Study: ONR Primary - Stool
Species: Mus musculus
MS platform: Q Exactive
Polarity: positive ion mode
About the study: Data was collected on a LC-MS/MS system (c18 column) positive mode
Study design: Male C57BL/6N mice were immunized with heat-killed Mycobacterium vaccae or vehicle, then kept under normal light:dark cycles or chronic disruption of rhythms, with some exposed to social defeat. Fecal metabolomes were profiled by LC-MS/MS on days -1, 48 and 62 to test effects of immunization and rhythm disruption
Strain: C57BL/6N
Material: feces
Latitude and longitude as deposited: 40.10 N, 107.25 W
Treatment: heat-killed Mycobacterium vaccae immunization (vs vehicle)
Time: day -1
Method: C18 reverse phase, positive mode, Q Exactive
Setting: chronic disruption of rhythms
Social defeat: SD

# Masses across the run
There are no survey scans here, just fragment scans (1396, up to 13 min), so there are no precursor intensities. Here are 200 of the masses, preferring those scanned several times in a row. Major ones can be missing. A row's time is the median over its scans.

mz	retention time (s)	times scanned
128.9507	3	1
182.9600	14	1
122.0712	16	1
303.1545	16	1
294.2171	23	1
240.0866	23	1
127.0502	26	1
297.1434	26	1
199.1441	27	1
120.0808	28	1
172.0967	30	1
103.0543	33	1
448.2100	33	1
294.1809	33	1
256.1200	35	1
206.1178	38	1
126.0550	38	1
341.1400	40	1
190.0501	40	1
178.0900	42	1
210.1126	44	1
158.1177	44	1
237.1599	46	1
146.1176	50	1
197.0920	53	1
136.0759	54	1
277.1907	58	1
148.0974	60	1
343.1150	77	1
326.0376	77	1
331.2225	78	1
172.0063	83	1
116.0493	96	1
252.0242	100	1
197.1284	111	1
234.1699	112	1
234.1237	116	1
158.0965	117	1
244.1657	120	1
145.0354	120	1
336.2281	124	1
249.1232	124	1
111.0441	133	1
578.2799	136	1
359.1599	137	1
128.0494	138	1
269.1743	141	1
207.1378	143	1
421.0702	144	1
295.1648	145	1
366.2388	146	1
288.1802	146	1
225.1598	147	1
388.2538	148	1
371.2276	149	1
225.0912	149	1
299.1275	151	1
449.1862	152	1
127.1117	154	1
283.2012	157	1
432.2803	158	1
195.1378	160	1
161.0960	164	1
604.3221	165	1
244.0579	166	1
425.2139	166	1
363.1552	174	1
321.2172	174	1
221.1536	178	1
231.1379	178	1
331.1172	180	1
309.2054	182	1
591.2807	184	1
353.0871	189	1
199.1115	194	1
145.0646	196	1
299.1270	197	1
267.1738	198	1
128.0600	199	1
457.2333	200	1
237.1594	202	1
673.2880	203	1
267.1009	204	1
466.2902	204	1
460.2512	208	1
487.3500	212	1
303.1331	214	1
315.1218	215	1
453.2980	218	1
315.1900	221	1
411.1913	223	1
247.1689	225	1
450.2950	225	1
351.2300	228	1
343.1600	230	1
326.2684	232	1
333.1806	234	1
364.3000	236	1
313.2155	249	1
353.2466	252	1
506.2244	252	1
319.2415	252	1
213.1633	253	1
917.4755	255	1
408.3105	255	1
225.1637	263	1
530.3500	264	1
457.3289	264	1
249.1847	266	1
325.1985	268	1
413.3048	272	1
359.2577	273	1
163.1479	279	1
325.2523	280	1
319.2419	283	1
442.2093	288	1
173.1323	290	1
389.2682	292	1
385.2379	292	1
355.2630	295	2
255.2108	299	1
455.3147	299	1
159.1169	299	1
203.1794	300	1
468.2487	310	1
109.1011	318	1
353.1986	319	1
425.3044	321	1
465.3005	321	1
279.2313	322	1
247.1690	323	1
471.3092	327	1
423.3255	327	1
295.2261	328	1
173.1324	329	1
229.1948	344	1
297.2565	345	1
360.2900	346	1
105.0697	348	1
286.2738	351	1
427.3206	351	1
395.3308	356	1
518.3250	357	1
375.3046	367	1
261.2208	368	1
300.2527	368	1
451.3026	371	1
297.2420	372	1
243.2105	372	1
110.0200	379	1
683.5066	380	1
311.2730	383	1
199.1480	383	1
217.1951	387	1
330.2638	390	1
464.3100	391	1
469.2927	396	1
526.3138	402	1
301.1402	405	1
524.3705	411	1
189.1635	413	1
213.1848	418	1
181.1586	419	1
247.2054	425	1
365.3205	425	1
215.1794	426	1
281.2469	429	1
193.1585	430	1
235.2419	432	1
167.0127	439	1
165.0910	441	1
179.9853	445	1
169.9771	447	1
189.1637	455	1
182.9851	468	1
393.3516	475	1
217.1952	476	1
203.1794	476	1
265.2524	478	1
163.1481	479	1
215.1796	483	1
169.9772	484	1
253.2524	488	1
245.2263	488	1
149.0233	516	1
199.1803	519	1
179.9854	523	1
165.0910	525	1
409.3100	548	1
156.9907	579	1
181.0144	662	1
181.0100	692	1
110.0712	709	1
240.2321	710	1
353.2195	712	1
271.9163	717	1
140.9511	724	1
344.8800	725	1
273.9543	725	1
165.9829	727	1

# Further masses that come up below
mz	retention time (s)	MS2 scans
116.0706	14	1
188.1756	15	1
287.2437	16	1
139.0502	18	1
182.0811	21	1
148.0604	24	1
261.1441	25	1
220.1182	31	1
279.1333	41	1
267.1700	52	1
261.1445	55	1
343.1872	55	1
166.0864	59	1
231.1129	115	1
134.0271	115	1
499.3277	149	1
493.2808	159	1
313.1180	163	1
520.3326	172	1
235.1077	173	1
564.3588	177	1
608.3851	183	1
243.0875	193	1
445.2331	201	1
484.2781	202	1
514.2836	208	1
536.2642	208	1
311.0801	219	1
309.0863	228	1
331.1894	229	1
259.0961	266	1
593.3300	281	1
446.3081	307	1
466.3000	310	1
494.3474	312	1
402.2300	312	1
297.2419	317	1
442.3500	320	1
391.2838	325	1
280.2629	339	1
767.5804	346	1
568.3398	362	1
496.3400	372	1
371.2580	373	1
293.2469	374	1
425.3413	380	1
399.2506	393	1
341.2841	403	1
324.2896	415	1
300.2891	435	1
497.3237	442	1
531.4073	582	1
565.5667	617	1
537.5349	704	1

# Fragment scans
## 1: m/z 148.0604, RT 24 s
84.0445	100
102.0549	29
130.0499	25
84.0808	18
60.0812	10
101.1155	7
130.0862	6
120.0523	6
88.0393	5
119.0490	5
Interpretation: [M+H]+ of C5H9NO4. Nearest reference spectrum glutamic acid, OC(=O)CCC(N)C(=O)O; the fit is partial, so an isomer is as likely. Belongs to Carboxylic acids and derivatives.
Assigned peaks: 130.0499: C5H8NO3+ loss of H2O; 102.0549: C4H8NO2+ loss of CH2O2; 84.0445: C4H6NO+ loss of CH2O2 + H2O

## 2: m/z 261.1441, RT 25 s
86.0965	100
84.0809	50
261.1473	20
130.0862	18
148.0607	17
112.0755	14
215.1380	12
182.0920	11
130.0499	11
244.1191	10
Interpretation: Level 3: C11H20N2O5 | [M+H]+ | Leu-Glu or isomer | C(=O)(NC(CCC(=O)O)C(=O)O)C(N)CC(C)C.
Assigned peaks: 261.1473: precursor; 148.0607: C5H10NO4+; 130.0862: C6H12NO2+; 130.0499: C5H8NO3+; 86.0965: C5H12N+; 84.0809: C5H10N+

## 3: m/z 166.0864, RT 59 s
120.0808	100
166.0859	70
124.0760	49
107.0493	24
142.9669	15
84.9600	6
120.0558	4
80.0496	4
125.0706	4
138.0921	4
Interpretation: Likely Phenylalanine, NC(Cc1ccccc1)C(=O)O (C9H11NO2, [M+H]+).
Ranked candidates for C9H11NO2 [M+H]+: 81% Phenylalanine, NC(Cc1ccccc1)C(=O)O; 19% something else
Assigned peaks: 166.0859: precursor; 124.0760: C7H10NO+ loss of C2H2O; 120.0808: C8H10N+ phenylalanine immonium; 107.0493: C7H7O+ loss of C2H5NO; 80.0496: C5H6N+ loss of C4H6O2

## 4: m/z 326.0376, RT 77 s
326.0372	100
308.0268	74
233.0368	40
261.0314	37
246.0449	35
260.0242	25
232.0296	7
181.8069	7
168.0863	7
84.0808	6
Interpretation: Likely Urothion, CSc1c(C(O)CO)sc2nc3nc(N)[nH]c(=O)c3nc12 (C11H11N5O3S2, [M+H]+).
Ranked candidates for C11H11N5O3S2 [M+H]+: 74% Urothion, CSc1c(C(O)CO)sc2nc3nc(N)[nH]c(=O)c3nc12; 26% something else
Assigned peaks: 326.0372: precursor; 308.0268: C11H10N5O2S2+ loss of H2O; 261.0314: C10H7N5O2S+•; 260.0242: C10H6N5O2S+; 246.0449: C10H8N5OS+ loss of CH4O2S; 233.0368: C9H7N5OS+•; 232.0296: C9H6N5OS+ loss of C2H6O2S

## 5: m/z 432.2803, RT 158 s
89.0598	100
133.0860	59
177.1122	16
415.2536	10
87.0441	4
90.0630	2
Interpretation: Likely Nonaethylene glycol, OCCOCCOCCOCCOCCOCCOCCOCCOCCO (C18H38O10, [M+NH4]+). Likely class: Organooxygen compounds.
Ranked candidates for C18H38O10 [M+NH4]+: 88% Nonaethylene glycol, OCCOCCOCCOCCOCCOCCOCCOCCOCCO; 12% something else
Assigned peaks: 415.2536: C18H39O10+ loss of NH3; 177.1122: C8H17O4+; 133.0860: C6H13O3+; 89.0598: C4H9O2+; 87.0441: C4H7O2+

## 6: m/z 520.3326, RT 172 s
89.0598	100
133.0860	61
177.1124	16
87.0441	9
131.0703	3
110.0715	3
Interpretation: undecaethylene glycol, C22H46O12, [M+NH4]+, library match (level 2). SMILES O(CCO)CCOCCOCCOCCOCCOCCOCCOCCOCCOCCO. Class: Organic oxygen compounds > Organooxygen compounds.
Assigned peaks: 177.1124: C8H17O4+; 133.0860: C6H13O3+; 131.0703: C6H11O3+; 89.0598: C4H9O2+; 87.0441: C4H7O2+

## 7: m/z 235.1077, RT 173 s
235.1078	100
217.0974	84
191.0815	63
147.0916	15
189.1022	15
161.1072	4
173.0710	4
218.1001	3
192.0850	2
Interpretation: [M+H]+ of C12H14N2O3; best candidate, uncertain: 4-(2-hydroxyethyl)-6,7-dimethyl-1H-quinoxaline-2,3-dione, Cc1cc2[nH]c(=O)c(=O)n(CCO)c2cc1C.
Ranked candidates for C12H14N2O3 [M+H]+: 56% 4-(2-hydroxyethyl)-6,7-dimethyl-1H-quinoxaline-2,3-dione, Cc1cc2[nH]c(=O)c(=O)n(CCO)c2cc1C; 44% something else
Assigned peaks: 235.1078: precursor; 217.0974: C12H13N2O2+ loss of H2O; 191.0815: C10H11N2O2+ loss of C2H4O; 189.1022: C11H13N2O+ loss of CH2O2; 173.0710: C10H9N2O+ loss of C2H6O2; 161.1072: C10H13N2+ loss of C2H2O3; 147.0916: C9H11N2+ loss of C3H4O3

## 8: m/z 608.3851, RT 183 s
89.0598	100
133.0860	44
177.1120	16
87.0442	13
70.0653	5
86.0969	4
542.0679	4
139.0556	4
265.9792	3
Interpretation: C26H54O14, seen as [M+NH4]+; assigned to HO-PEG13-OH, OCCOCCOCCOCCOCCOCCOCCOCCOCCOCCOCCOCCOCCO. Likely class: Organooxygen compounds.
Ranked candidates for C26H54O14 [M+NH4]+: 96% HO-PEG13-OH, OCCOCCOCCOCCOCCOCCOCCOCCOCCOCCOCCOCCOCCO; 4% something else
Assigned peaks: 177.1120: C8H17O4+; 133.0860: C6H13O3+; 89.0598: C4H9O2+; 87.0442: C4H7O2+

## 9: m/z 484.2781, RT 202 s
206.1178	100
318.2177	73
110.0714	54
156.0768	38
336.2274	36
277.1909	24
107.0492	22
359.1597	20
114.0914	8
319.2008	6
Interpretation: [M+H]+ of C27H37N3O5; best candidate, uncertain: CC(=O)NCCCCN(CCCNC(=O)CCc1ccc(O)cc1)C(=O)CCc1ccc(O)cc1.
Ranked candidates for C27H37N3O5 [M+H]+: 62% CC(=O)NCCCCN(CCCNC(=O)CCc1ccc(O)cc1)C(=O)CCc1ccc(O)cc1; 38% something else
Assigned peaks: 359.1597: C19H23N2O5+; 336.2274: C18H30N3O3+; 319.2008: C18H27N2O3+; 318.2177: C18H28N3O2+; 277.1909: C16H25N2O2+; 206.1178: C12H16NO2+; 156.0768: C6H10N3O2+; 114.0914: C6H12NO+; 110.0714: C5H8N3+; 107.0492: C7H7O+

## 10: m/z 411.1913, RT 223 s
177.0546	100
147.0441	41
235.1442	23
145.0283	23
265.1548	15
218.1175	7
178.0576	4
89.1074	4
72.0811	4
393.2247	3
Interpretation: Likely COc1cc(C=CC(=O)NCCCCNC(=O)C=Cc2ccc(O)cc2)ccc1O (C23H26N2O5, [M+H]+). Likely class: Cinnamic acids and derivatives.
Ranked candidates for C23H26N2O5 [M+H]+: 71% COc1cc(C=CC(=O)NCCCCNC(=O)C=Cc2ccc(O)cc2)ccc1O; 4% Coumaroyl feruloylputrescine, COc1cc(C=CC(=O)N(CCCCN)C(=O)C=Cc2ccc(O)cc2)ccc1O; 25% something else
Assigned peaks: 265.1548: C14H21N2O3+; 235.1442: C13H19N2O2+; 218.1175: C13H16NO2+; 177.0546: C10H9O3+ feruloyl acylium; 147.0441: C9H7O2+ coumaroyl acylium; 145.0283: C9H5O2+; 89.1074: C4H13N2+

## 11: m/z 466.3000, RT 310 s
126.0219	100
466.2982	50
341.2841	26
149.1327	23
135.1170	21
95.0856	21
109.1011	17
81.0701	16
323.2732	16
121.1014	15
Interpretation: Level 2: Taurolithocholic acid | C26H45NO5S | [M+H-H2O]+ | CC(CCC(=O)NCCS(=O)(=O)O)C1CCC2C3CCC4CC(O)CCC4(C)C3CCC12C The isomer (((7b)-7-hydroxy-24-oxocholan-24-yl)amino)ethanesulfonic acid (CC(CCC(=O)NCCS(=O)(=O)O)C1CCC2C3C(O)CC4CCCCC4(C)C3CCC12C) fits about as well.
Assigned peaks: 466.2982: precursor; 341.2841: C24H37O+; 323.2732: C24H35+; 149.1327: C11H17+; 135.1170: C10H15+; 126.0219: C2H8NO3S+; 121.1014: C9H13+; 109.1011: C8H13+; 95.0856: C7H11+; 81.0701: C6H9+

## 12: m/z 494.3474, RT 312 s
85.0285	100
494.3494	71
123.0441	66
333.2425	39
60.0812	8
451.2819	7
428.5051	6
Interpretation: Lipid: CAR 21:4;O2 (C28H47NO6, [M+H]+).
Assigned peaks: 494.3494: precursor; 333.2425: C21H33O3+; 123.0441: C7H7O2+; 85.0285: C4H5O2+; 60.0812: C3H10N+

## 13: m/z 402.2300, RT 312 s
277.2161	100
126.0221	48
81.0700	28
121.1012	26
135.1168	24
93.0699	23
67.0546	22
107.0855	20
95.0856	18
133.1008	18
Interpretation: Tentatively the lipid FA 18:3;O amide of taurine (C20H35NO5S, [M+H]+).
Assigned peaks: 277.2161: C18H29O2+; 135.1168: C10H15+; 133.1008: C10H13+; 126.0221: C2H8NO3S+; 121.1012: C9H13+; 107.0855: C8H11+; 95.0856: C7H11+; 93.0699: C7H9+; 81.0700: C6H9+; 67.0546: C5H7+

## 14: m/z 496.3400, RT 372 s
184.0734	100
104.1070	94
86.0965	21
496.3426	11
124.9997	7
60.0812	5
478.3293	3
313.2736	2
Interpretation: [M+H]+ of LPC 16:0, C24H50NO7P (rule-based lipid annotation).
Assigned peaks: 496.3426: precursor; 184.0734: C5H15NO4P+; 124.9997: C2H6O4P+; 104.1070: C5H14NO+; 86.0965: C5H12N+; 60.0812: C3H10N+

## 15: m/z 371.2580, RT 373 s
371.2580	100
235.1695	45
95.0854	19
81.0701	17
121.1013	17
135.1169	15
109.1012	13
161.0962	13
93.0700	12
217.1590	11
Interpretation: Likely 3-oxochola-4,6-dien-24-oate, CC(CCC(=O)O)C1CCC2C3C=CC4=CC(=O)CCC4(C)C3CCC12C (C24H34O3, [M+H]+).
Ranked candidates for C24H34O3 [M+H]+: 86% 3-oxochola-4,6-dien-24-oate, CC(CCC(=O)O)C1CCC2C3C=CC4=CC(=O)CCC4(C)C3CCC12C; 14% something else
Assigned peaks: 371.2580: precursor; 235.1695: C15H23O2+; 217.1590: C15H21O+; 161.0962: C11H13O+; 135.1169: C10H15+; 121.1013: C9H13+; 109.1012: C8H13+; 95.0854: C7H11+; 93.0700: C7H9+; 81.0701: C6H9+

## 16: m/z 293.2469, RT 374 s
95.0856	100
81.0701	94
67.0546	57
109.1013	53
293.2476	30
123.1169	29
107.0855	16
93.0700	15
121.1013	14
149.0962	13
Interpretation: Tentatively the lipid FA 18:3 methyl ester (C19H32O2, [M+H]+).
Assigned peaks: 293.2476: precursor; 149.0962: C10H13O+; 123.1169: C9H15+; 121.1013: C9H13+; 109.1013: C8H13+; 107.0855: C8H11+; 95.0856: C7H11+; 93.0700: C7H9+; 81.0701: C6H9+; 67.0546: C5H7+

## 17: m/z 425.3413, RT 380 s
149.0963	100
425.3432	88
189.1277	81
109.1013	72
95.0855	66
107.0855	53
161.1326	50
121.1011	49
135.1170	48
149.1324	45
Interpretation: [M+H]+ of C29H44O2; a weak lead is alpha-Tocotrienol, CC(C)=CCCC(C)=CCCC(C)=CCCC1(C)CCc2c(C)c(O)c(C)c(C)c2O1 or something close to it. This scan alone may not settle the call.
Ranked candidates for C29H44O2 [M+H]+: 40% alpha-Tocotrienol, CC(C)=CCCC(C)=CCCC(C)=CCCC1(C)CCc2c(C)c(O)c(C)c(C)c2O1; 3% CC(=CCCC(C)=CCCC(C)=CCCC1(C)CCc2c(C)cc(C)c(C)c2O1)CO (in silico); 57% something else
Assigned peaks: 425.3432: precursor; 189.1277: C13H17O+; 161.1326: C12H17+; 149.1324: C11H17+; 149.0963: C10H13O+; 135.1170: C10H15+; 121.1011: C9H13+; 109.1013: C8H13+; 107.0855: C8H11+; 95.0855: C7H11+

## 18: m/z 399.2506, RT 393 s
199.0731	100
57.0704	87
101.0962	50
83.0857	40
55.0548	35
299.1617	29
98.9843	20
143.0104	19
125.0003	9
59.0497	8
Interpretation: C18H39O7P, seen as [M+H]+; assigned to Tri(butoxyethyl)phosphate, CCCCOCCOP(=O)(OCCOCCCC)OCCOCCCC. Likely class: Organic phosphoric acids and derivatives.
Ranked candidates for C18H39O7P [M+H]+: 97% Tri(butoxyethyl)phosphate, CCCCOCCOP(=O)(OCCOCCCC)OCCOCCCC; 3% something else
Assigned peaks: 299.1617: C12H28O6P+; 199.0731: C6H16O5P+; 143.0104: C2H8O5P+; 125.0003: C2H6O4P+; 101.0962: C6H13O+; 98.9843: H4O4P+; 83.0857: C6H11+; 59.0497: C3H7O+; 57.0704: C4H9+; 55.0548: C4H7+

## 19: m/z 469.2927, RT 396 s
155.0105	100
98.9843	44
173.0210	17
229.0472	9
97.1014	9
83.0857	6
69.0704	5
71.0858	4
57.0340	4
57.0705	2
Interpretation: Lipid LPG O-16:1 (C22H45O8P, [M+H]+); chains and positions are not fixed.
Assigned peaks: 229.0472: C6H14O7P+; 173.0210: C3H10O6P+; 155.0105: C3H8O5P+; 98.9843: H4O4P+; 97.1014: C7H13+; 83.0857: C6H11+; 71.0858: C5H11+; 69.0704: C5H9+; 57.0340: C3H5O+

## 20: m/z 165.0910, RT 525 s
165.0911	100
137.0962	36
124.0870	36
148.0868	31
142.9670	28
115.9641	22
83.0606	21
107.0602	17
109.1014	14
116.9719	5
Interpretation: [M+H]+ of C10H12O2; best candidate, uncertain: Duroquinone, CC1=C(C)C(=O)C(C)=C(C)C1=O.

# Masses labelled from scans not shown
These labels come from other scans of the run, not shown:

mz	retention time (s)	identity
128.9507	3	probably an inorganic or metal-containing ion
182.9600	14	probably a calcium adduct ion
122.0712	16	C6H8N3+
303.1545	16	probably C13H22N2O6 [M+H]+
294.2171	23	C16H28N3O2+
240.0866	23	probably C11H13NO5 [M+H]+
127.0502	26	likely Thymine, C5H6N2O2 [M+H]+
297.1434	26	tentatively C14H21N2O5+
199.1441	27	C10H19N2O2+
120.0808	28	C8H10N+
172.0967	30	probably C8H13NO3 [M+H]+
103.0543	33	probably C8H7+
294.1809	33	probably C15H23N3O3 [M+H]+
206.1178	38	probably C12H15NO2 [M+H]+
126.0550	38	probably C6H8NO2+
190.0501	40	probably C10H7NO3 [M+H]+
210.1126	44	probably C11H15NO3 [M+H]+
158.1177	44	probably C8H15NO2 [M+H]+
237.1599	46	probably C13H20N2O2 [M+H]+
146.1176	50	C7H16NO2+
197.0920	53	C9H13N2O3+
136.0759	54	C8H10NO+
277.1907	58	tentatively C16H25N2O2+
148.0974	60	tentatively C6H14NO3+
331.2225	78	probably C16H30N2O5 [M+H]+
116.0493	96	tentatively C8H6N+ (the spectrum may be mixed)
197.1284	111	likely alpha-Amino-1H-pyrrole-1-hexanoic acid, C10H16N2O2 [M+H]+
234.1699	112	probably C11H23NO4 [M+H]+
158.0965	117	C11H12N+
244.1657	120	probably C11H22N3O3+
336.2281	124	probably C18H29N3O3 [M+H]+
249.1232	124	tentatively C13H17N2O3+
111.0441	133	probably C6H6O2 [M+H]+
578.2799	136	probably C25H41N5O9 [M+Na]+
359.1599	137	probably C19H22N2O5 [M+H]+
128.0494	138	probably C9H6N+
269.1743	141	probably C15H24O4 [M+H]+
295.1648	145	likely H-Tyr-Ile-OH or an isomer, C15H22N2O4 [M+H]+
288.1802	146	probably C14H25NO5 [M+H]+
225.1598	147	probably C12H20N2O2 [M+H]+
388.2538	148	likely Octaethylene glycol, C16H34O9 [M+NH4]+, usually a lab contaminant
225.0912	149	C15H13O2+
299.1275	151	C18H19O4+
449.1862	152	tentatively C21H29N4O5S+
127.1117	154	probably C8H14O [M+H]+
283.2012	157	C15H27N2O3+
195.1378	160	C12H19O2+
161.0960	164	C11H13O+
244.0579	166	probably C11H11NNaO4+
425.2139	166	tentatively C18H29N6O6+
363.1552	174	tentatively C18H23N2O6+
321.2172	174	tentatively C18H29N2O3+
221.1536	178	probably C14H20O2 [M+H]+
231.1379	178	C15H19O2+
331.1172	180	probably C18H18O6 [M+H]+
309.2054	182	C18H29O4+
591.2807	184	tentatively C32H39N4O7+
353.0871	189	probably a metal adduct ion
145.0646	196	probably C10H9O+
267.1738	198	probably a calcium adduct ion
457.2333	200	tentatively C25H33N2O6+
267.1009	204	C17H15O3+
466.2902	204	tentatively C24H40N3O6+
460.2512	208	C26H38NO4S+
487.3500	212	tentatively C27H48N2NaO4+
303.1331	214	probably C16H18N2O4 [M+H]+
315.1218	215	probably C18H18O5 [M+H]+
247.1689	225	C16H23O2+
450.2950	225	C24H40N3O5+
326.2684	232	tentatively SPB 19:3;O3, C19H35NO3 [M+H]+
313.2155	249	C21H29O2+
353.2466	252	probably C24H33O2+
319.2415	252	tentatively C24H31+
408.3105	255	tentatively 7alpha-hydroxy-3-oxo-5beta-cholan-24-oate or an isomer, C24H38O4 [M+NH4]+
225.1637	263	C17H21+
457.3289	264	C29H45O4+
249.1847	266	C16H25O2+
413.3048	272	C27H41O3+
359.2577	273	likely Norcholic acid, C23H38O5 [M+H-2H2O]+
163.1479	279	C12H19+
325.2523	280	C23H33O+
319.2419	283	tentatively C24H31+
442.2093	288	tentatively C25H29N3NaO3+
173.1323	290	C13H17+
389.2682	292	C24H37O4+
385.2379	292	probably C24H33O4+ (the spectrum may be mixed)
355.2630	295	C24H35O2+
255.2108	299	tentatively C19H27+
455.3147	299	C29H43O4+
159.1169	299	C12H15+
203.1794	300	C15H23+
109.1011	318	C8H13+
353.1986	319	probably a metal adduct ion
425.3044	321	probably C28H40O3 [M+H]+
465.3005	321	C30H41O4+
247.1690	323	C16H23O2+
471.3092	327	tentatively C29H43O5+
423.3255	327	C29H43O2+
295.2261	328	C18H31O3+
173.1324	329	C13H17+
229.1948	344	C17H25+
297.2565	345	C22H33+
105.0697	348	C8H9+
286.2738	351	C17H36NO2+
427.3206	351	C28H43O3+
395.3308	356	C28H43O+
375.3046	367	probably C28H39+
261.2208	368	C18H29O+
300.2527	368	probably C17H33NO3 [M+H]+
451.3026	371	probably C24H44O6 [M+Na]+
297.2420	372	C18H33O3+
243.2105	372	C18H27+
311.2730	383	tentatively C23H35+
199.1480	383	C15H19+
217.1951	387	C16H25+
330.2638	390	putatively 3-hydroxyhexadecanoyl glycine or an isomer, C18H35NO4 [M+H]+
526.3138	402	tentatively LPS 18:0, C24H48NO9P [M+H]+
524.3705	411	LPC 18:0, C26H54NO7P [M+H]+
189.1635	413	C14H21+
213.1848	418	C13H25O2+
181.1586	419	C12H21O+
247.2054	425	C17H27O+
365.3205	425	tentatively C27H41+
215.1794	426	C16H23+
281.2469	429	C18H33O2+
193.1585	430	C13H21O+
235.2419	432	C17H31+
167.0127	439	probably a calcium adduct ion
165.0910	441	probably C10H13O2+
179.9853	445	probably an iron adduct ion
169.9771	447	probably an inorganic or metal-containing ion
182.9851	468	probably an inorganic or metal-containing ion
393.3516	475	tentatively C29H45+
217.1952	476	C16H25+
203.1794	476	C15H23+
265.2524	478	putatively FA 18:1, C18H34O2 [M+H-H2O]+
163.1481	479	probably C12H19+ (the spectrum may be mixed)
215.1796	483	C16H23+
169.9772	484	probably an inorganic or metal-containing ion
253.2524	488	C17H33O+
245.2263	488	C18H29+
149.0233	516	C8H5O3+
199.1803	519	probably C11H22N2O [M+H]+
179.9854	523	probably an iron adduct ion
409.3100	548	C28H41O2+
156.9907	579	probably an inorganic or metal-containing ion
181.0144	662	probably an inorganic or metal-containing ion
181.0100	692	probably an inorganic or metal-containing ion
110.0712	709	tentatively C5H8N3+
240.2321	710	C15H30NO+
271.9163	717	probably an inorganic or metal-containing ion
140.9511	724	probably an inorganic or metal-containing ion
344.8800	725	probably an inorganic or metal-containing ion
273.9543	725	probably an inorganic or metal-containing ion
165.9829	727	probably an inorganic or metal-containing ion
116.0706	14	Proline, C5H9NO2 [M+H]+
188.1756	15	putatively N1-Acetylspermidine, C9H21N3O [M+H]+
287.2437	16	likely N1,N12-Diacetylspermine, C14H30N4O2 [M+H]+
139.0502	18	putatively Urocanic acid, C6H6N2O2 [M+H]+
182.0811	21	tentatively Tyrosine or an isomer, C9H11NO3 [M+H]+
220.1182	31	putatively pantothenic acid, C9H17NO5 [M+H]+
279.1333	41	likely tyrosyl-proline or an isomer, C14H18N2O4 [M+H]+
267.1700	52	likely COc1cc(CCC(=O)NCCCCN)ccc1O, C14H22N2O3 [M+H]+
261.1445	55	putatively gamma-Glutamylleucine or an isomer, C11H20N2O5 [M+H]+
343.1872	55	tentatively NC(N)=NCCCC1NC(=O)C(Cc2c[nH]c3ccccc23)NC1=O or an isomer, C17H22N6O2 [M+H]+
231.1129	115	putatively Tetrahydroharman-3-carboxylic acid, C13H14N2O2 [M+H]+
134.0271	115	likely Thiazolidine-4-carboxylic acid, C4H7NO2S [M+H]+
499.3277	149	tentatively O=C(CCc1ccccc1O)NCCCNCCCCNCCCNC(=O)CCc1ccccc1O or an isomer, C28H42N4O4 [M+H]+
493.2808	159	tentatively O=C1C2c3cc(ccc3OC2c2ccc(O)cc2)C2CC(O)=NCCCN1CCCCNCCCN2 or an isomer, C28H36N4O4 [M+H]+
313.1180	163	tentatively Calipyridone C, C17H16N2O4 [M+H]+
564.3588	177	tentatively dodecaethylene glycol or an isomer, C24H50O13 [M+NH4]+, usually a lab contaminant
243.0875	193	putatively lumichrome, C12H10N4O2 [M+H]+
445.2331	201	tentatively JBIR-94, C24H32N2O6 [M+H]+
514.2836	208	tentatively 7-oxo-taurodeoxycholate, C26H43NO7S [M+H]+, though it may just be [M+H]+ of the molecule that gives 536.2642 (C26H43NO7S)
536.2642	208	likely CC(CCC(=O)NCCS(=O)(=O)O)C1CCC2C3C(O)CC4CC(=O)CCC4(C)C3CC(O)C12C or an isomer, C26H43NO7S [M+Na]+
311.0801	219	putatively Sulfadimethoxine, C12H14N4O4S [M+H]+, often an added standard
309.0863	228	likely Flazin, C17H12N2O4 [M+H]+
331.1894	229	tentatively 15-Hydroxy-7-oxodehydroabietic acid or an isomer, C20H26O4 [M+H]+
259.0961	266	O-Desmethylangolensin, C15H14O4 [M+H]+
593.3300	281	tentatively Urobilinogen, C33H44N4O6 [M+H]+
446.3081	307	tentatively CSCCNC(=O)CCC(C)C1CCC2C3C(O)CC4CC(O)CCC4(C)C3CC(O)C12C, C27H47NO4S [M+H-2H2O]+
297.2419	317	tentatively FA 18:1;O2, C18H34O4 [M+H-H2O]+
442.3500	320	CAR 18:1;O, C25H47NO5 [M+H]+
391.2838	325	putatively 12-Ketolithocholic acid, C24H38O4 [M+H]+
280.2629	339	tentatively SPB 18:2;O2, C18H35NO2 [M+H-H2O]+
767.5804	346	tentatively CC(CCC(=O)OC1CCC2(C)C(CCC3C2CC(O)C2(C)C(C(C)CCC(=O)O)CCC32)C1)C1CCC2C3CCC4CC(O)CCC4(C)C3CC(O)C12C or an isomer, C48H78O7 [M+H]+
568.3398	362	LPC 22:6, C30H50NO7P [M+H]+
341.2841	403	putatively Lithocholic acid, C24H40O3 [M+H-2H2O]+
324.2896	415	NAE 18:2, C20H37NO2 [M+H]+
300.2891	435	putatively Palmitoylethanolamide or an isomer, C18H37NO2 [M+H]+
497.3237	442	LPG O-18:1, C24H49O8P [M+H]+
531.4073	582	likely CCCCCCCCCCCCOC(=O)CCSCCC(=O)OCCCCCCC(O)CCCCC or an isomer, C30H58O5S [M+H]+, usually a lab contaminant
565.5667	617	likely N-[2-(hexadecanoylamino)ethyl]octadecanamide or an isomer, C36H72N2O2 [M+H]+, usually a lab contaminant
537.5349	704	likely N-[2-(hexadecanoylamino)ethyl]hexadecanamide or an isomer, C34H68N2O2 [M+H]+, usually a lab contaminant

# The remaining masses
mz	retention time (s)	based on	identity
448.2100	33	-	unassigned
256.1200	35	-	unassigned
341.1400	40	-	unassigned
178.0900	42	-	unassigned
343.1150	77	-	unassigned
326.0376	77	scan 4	likely Urothion, C11H11N5O3S2 [M+H]+
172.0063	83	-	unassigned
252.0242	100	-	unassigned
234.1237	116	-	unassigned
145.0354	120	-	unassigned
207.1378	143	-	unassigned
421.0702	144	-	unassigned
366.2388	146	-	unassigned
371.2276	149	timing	probably [M+H]+ of the molecule that gives 388.2538 (likely Octaethylene glycol), usually a lab contaminant
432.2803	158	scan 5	likely Nonaethylene glycol, C18H38O10 [M+NH4]+, usually a lab contaminant
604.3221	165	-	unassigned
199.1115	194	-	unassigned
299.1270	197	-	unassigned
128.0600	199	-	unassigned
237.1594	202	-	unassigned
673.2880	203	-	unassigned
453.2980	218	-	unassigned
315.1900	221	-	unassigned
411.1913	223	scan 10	likely COc1cc(C=CC(=O)NCCCCNC(=O)C=Cc2ccc(O)cc2)ccc1O, C23H26N2O5 [M+H]+
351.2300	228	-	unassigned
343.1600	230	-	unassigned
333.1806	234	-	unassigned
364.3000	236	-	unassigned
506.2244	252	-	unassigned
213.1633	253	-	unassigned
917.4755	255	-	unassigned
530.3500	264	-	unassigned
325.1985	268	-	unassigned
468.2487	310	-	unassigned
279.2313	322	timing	probably [M+H-2H2O]+ of the molecule that gives 297.2419 (tentatively FA 18:1;O2)
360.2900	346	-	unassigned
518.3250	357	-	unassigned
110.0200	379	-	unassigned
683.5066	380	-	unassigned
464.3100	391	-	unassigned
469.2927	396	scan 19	LPG O-16:1, C22H45O8P [M+H]+
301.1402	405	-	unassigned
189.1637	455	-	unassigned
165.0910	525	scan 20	tentatively Duroquinone, C10H12O2 [M+H]+
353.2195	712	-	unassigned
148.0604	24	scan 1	tentatively glutamic acid or an isomer, C5H9NO4 [M+H]+
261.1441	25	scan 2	tentatively Leu-Glu or an isomer, C11H20N2O5 [M+H]+
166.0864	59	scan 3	likely Phenylalanine, C9H11NO2 [M+H]+
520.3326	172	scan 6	putatively undecaethylene glycol, C22H46O12 [M+NH4]+, usually a lab contaminant
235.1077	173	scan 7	tentatively 4-(2-hydroxyethyl)-6,7-dimethyl-1H-quinoxaline-2,3-dione, C12H14N2O3 [M+H]+
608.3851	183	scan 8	HO-PEG13-OH, C26H54O14 [M+NH4]+, usually a lab contaminant
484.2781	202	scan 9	tentatively CC(=O)NCCCCN(CCCNC(=O)CCc1ccc(O)cc1)C(=O)CCc1ccc(O)cc1, C27H37N3O5 [M+H]+
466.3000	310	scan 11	putatively Taurolithocholic acid or an isomer, C26H45NO5S [M+H-H2O]+
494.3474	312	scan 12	CAR 21:4;O2, C28H47NO6 [M+H]+
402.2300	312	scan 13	tentatively FA 18:3;O amide of taurine, C20H35NO5S [M+H]+
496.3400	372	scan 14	LPC 16:0, C24H50NO7P [M+H]+
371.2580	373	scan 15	likely 3-oxochola-4,6-dien-24-oate, C24H34O3 [M+H]+
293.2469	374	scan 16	tentatively FA 18:3 methyl ester, C19H32O2 [M+H]+
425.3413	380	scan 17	tentatively alpha-Tocotrienol or an isomer, C29H44O2 [M+H]+
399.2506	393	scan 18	Tri(butoxyethyl)phosphate, C18H39O7P [M+H]+, usually a lab contaminant

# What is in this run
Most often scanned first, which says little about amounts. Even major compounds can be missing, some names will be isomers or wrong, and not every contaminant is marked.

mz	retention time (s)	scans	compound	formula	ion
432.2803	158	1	likely Nonaethylene glycol, usually a lab contaminant	C18H38O10	[M+NH4]+
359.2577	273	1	likely Norcholic acid	C23H38O5	[M+H-2H2O]+
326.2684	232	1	tentatively SPB 19:3;O3	C19H35NO3	[M+H]+
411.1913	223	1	likely COc1cc(C=CC(=O)NCCCCNC(=O)C=Cc2ccc(O)cc2)ccc1O	C23H26N2O5	[M+H]+
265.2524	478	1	putatively FA 18:1	C18H34O2	[M+H-H2O]+
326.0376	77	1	likely Urothion	C11H11N5O3S2	[M+H]+
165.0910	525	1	tentatively Duroquinone	C10H12O2	[M+H]+
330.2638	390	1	putatively 3-hydroxyhexadecanoyl glycine or an isomer	C18H35NO4	[M+H]+
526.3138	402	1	tentatively LPS 18:0	C24H48NO9P	[M+H]+
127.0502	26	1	likely Thymine	C5H6N2O2	[M+H]+
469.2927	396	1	LPG O-16:1	C22H45O8P	[M+H]+
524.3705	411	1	LPC 18:0	C26H54NO7P	[M+H]+
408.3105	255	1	tentatively 7alpha-hydroxy-3-oxo-5beta-cholan-24-oate or an isomer	C24H38O4	[M+NH4]+
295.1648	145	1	likely H-Tyr-Ile-OH or an isomer	C15H22N2O4	[M+H]+
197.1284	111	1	likely alpha-Amino-1H-pyrrole-1-hexanoic acid	C10H16N2O2	[M+H]+
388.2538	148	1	likely Octaethylene glycol, usually a lab contaminant	C16H34O9	[M+NH4]+
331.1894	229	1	tentatively 15-Hydroxy-7-oxodehydroabietic acid or an isomer	C20H26O4	[M+H]+
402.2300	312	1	tentatively FA 18:3;O amide of taurine	C20H35NO5S	[M+H]+
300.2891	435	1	putatively Palmitoylethanolamide or an isomer	C18H37NO2	[M+H]+
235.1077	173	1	tentatively 4-(2-hydroxyethyl)-6,7-dimethyl-1H-quinoxaline-2,3-dione	C12H14N2O3	[M+H]+
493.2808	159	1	tentatively O=C1C2c3cc(ccc3OC2c2ccc(O)cc2)C2CC(O)=NCCCN1CCCCNCCCN2 or an isomer	C28H36N4O4	[M+H]+
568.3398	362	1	LPC 22:6	C30H50NO7P	[M+H]+
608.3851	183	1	HO-PEG13-OH, usually a lab contaminant	C26H54O14	[M+NH4]+
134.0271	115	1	likely Thiazolidine-4-carboxylic acid	C4H7NO2S	[M+H]+
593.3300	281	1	tentatively Urobilinogen	C33H44N4O6	[M+H]+
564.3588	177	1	tentatively dodecaethylene glycol or an isomer, usually a lab contaminant	C24H50O13	[M+NH4]+
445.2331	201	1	tentatively JBIR-94	C24H32N2O6	[M+H]+
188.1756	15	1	putatively N1-Acetylspermidine	C9H21N3O	[M+H]+
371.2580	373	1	likely 3-oxochola-4,6-dien-24-oate	C24H34O3	[M+H]+
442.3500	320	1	CAR 18:1;O	C25H47NO5	[M+H]+
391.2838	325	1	putatively 12-Ketolithocholic acid	C24H38O4	[M+H]+
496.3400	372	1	LPC 16:0	C24H50NO7P	[M+H]+
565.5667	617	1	likely N-[2-(hexadecanoylamino)ethyl]octadecanamide or an isomer, usually a lab contaminant	C36H72N2O2	[M+H]+
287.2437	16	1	likely N1,N12-Diacetylspermine	C14H30N4O2	[M+H]+
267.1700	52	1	likely COc1cc(CCC(=O)NCCCCN)ccc1O	C14H22N2O3	[M+H]+
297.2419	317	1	tentatively FA 18:1;O2	C18H34O4	[M+H-H2O]+
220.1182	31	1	putatively pantothenic acid	C9H17NO5	[M+H]+
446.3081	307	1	tentatively CSCCNC(=O)CCC(C)C1CCC2C3C(O)CC4CC(O)CCC4(C)C3CC(O)C12C	C27H47NO4S	[M+H-2H2O]+
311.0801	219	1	putatively Sulfadimethoxine, often an added standard	C12H14N4O4S	[M+H]+
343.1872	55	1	tentatively NC(N)=NCCCC1NC(=O)C(Cc2c[nH]c3ccccc23)NC1=O or an isomer	C17H22N6O2	[M+H]+
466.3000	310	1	putatively Taurolithocholic acid or an isomer	C26H45NO5S	[M+H-H2O]+
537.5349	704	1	likely N-[2-(hexadecanoylamino)ethyl]hexadecanamide or an isomer, usually a lab contaminant	C34H68N2O2	[M+H]+
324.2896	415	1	NAE 18:2	C20H37NO2	[M+H]+
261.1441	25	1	tentatively Leu-Glu or an isomer	C11H20N2O5	[M+H]+
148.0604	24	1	tentatively glutamic acid or an isomer	C5H9NO4	[M+H]+
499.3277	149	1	tentatively O=C(CCc1ccccc1O)NCCCNCCCCNCCCNC(=O)CCc1ccccc1O or an isomer	C28H42N4O4	[M+H]+
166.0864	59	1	likely Phenylalanine	C9H11NO2	[M+H]+
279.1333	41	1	likely tyrosyl-proline or an isomer	C14H18N2O4	[M+H]+
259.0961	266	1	O-Desmethylangolensin	C15H14O4	[M+H]+
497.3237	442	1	LPG O-18:1	C24H49O8P	[M+H]+
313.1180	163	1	tentatively Calipyridone C	C17H16N2O4	[M+H]+
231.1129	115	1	putatively Tetrahydroharman-3-carboxylic acid	C13H14N2O2	[M+H]+
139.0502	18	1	putatively Urocanic acid	C6H6N2O2	[M+H]+
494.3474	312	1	CAR 21:4;O2	C28H47NO6	[M+H]+
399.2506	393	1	Tri(butoxyethyl)phosphate, usually a lab contaminant	C18H39O7P	[M+H]+
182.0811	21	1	tentatively Tyrosine or an isomer	C9H11NO3	[M+H]+
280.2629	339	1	tentatively SPB 18:2;O2	C18H35NO2	[M+H-H2O]+
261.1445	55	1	putatively gamma-Glutamylleucine or an isomer	C11H20N2O5	[M+H]+
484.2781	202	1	tentatively CC(=O)NCCCCN(CCCNC(=O)CCc1ccc(O)cc1)C(=O)CCc1ccc(O)cc1	C27H37N3O5	[M+H]+
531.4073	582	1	likely CCCCCCCCCCCCOC(=O)CCSCCC(=O)OCCCCCCC(O)CCCCC or an isomer, usually a lab contaminant	C30H58O5S	[M+H]+
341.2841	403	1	putatively Lithocholic acid	C24H40O3	[M+H-2H2O]+
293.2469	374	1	tentatively FA 18:3 methyl ester	C19H32O2	[M+H]+
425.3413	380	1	tentatively alpha-Tocotrienol or an isomer	C29H44O2	[M+H]+
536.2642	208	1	likely CC(CCC(=O)NCCS(=O)(=O)O)C1CCC2C3C(O)CC4CC(=O)CCC4(C)C3CC(O)C12C or an isomer	C26H43NO7S	[M+Na]+
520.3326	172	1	putatively undecaethylene glycol, usually a lab contaminant	C22H46O12	[M+NH4]+
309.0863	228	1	likely Flazin	C17H12N2O4	[M+H]+
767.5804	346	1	tentatively CC(CCC(=O)OC1CCC2(C)C(CCC3C2CC(O)C2(C)C(C(C)CCC(=O)O)CCC32)C1)C1CCC2C3CCC4CC(O)CCC4(C)C3CC(O)C12C or an isomer	C48H78O7	[M+H]+
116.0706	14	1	Proline	C5H9NO2	[M+H]+
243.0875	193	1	putatively lumichrome	C12H10N4O2	[M+H]+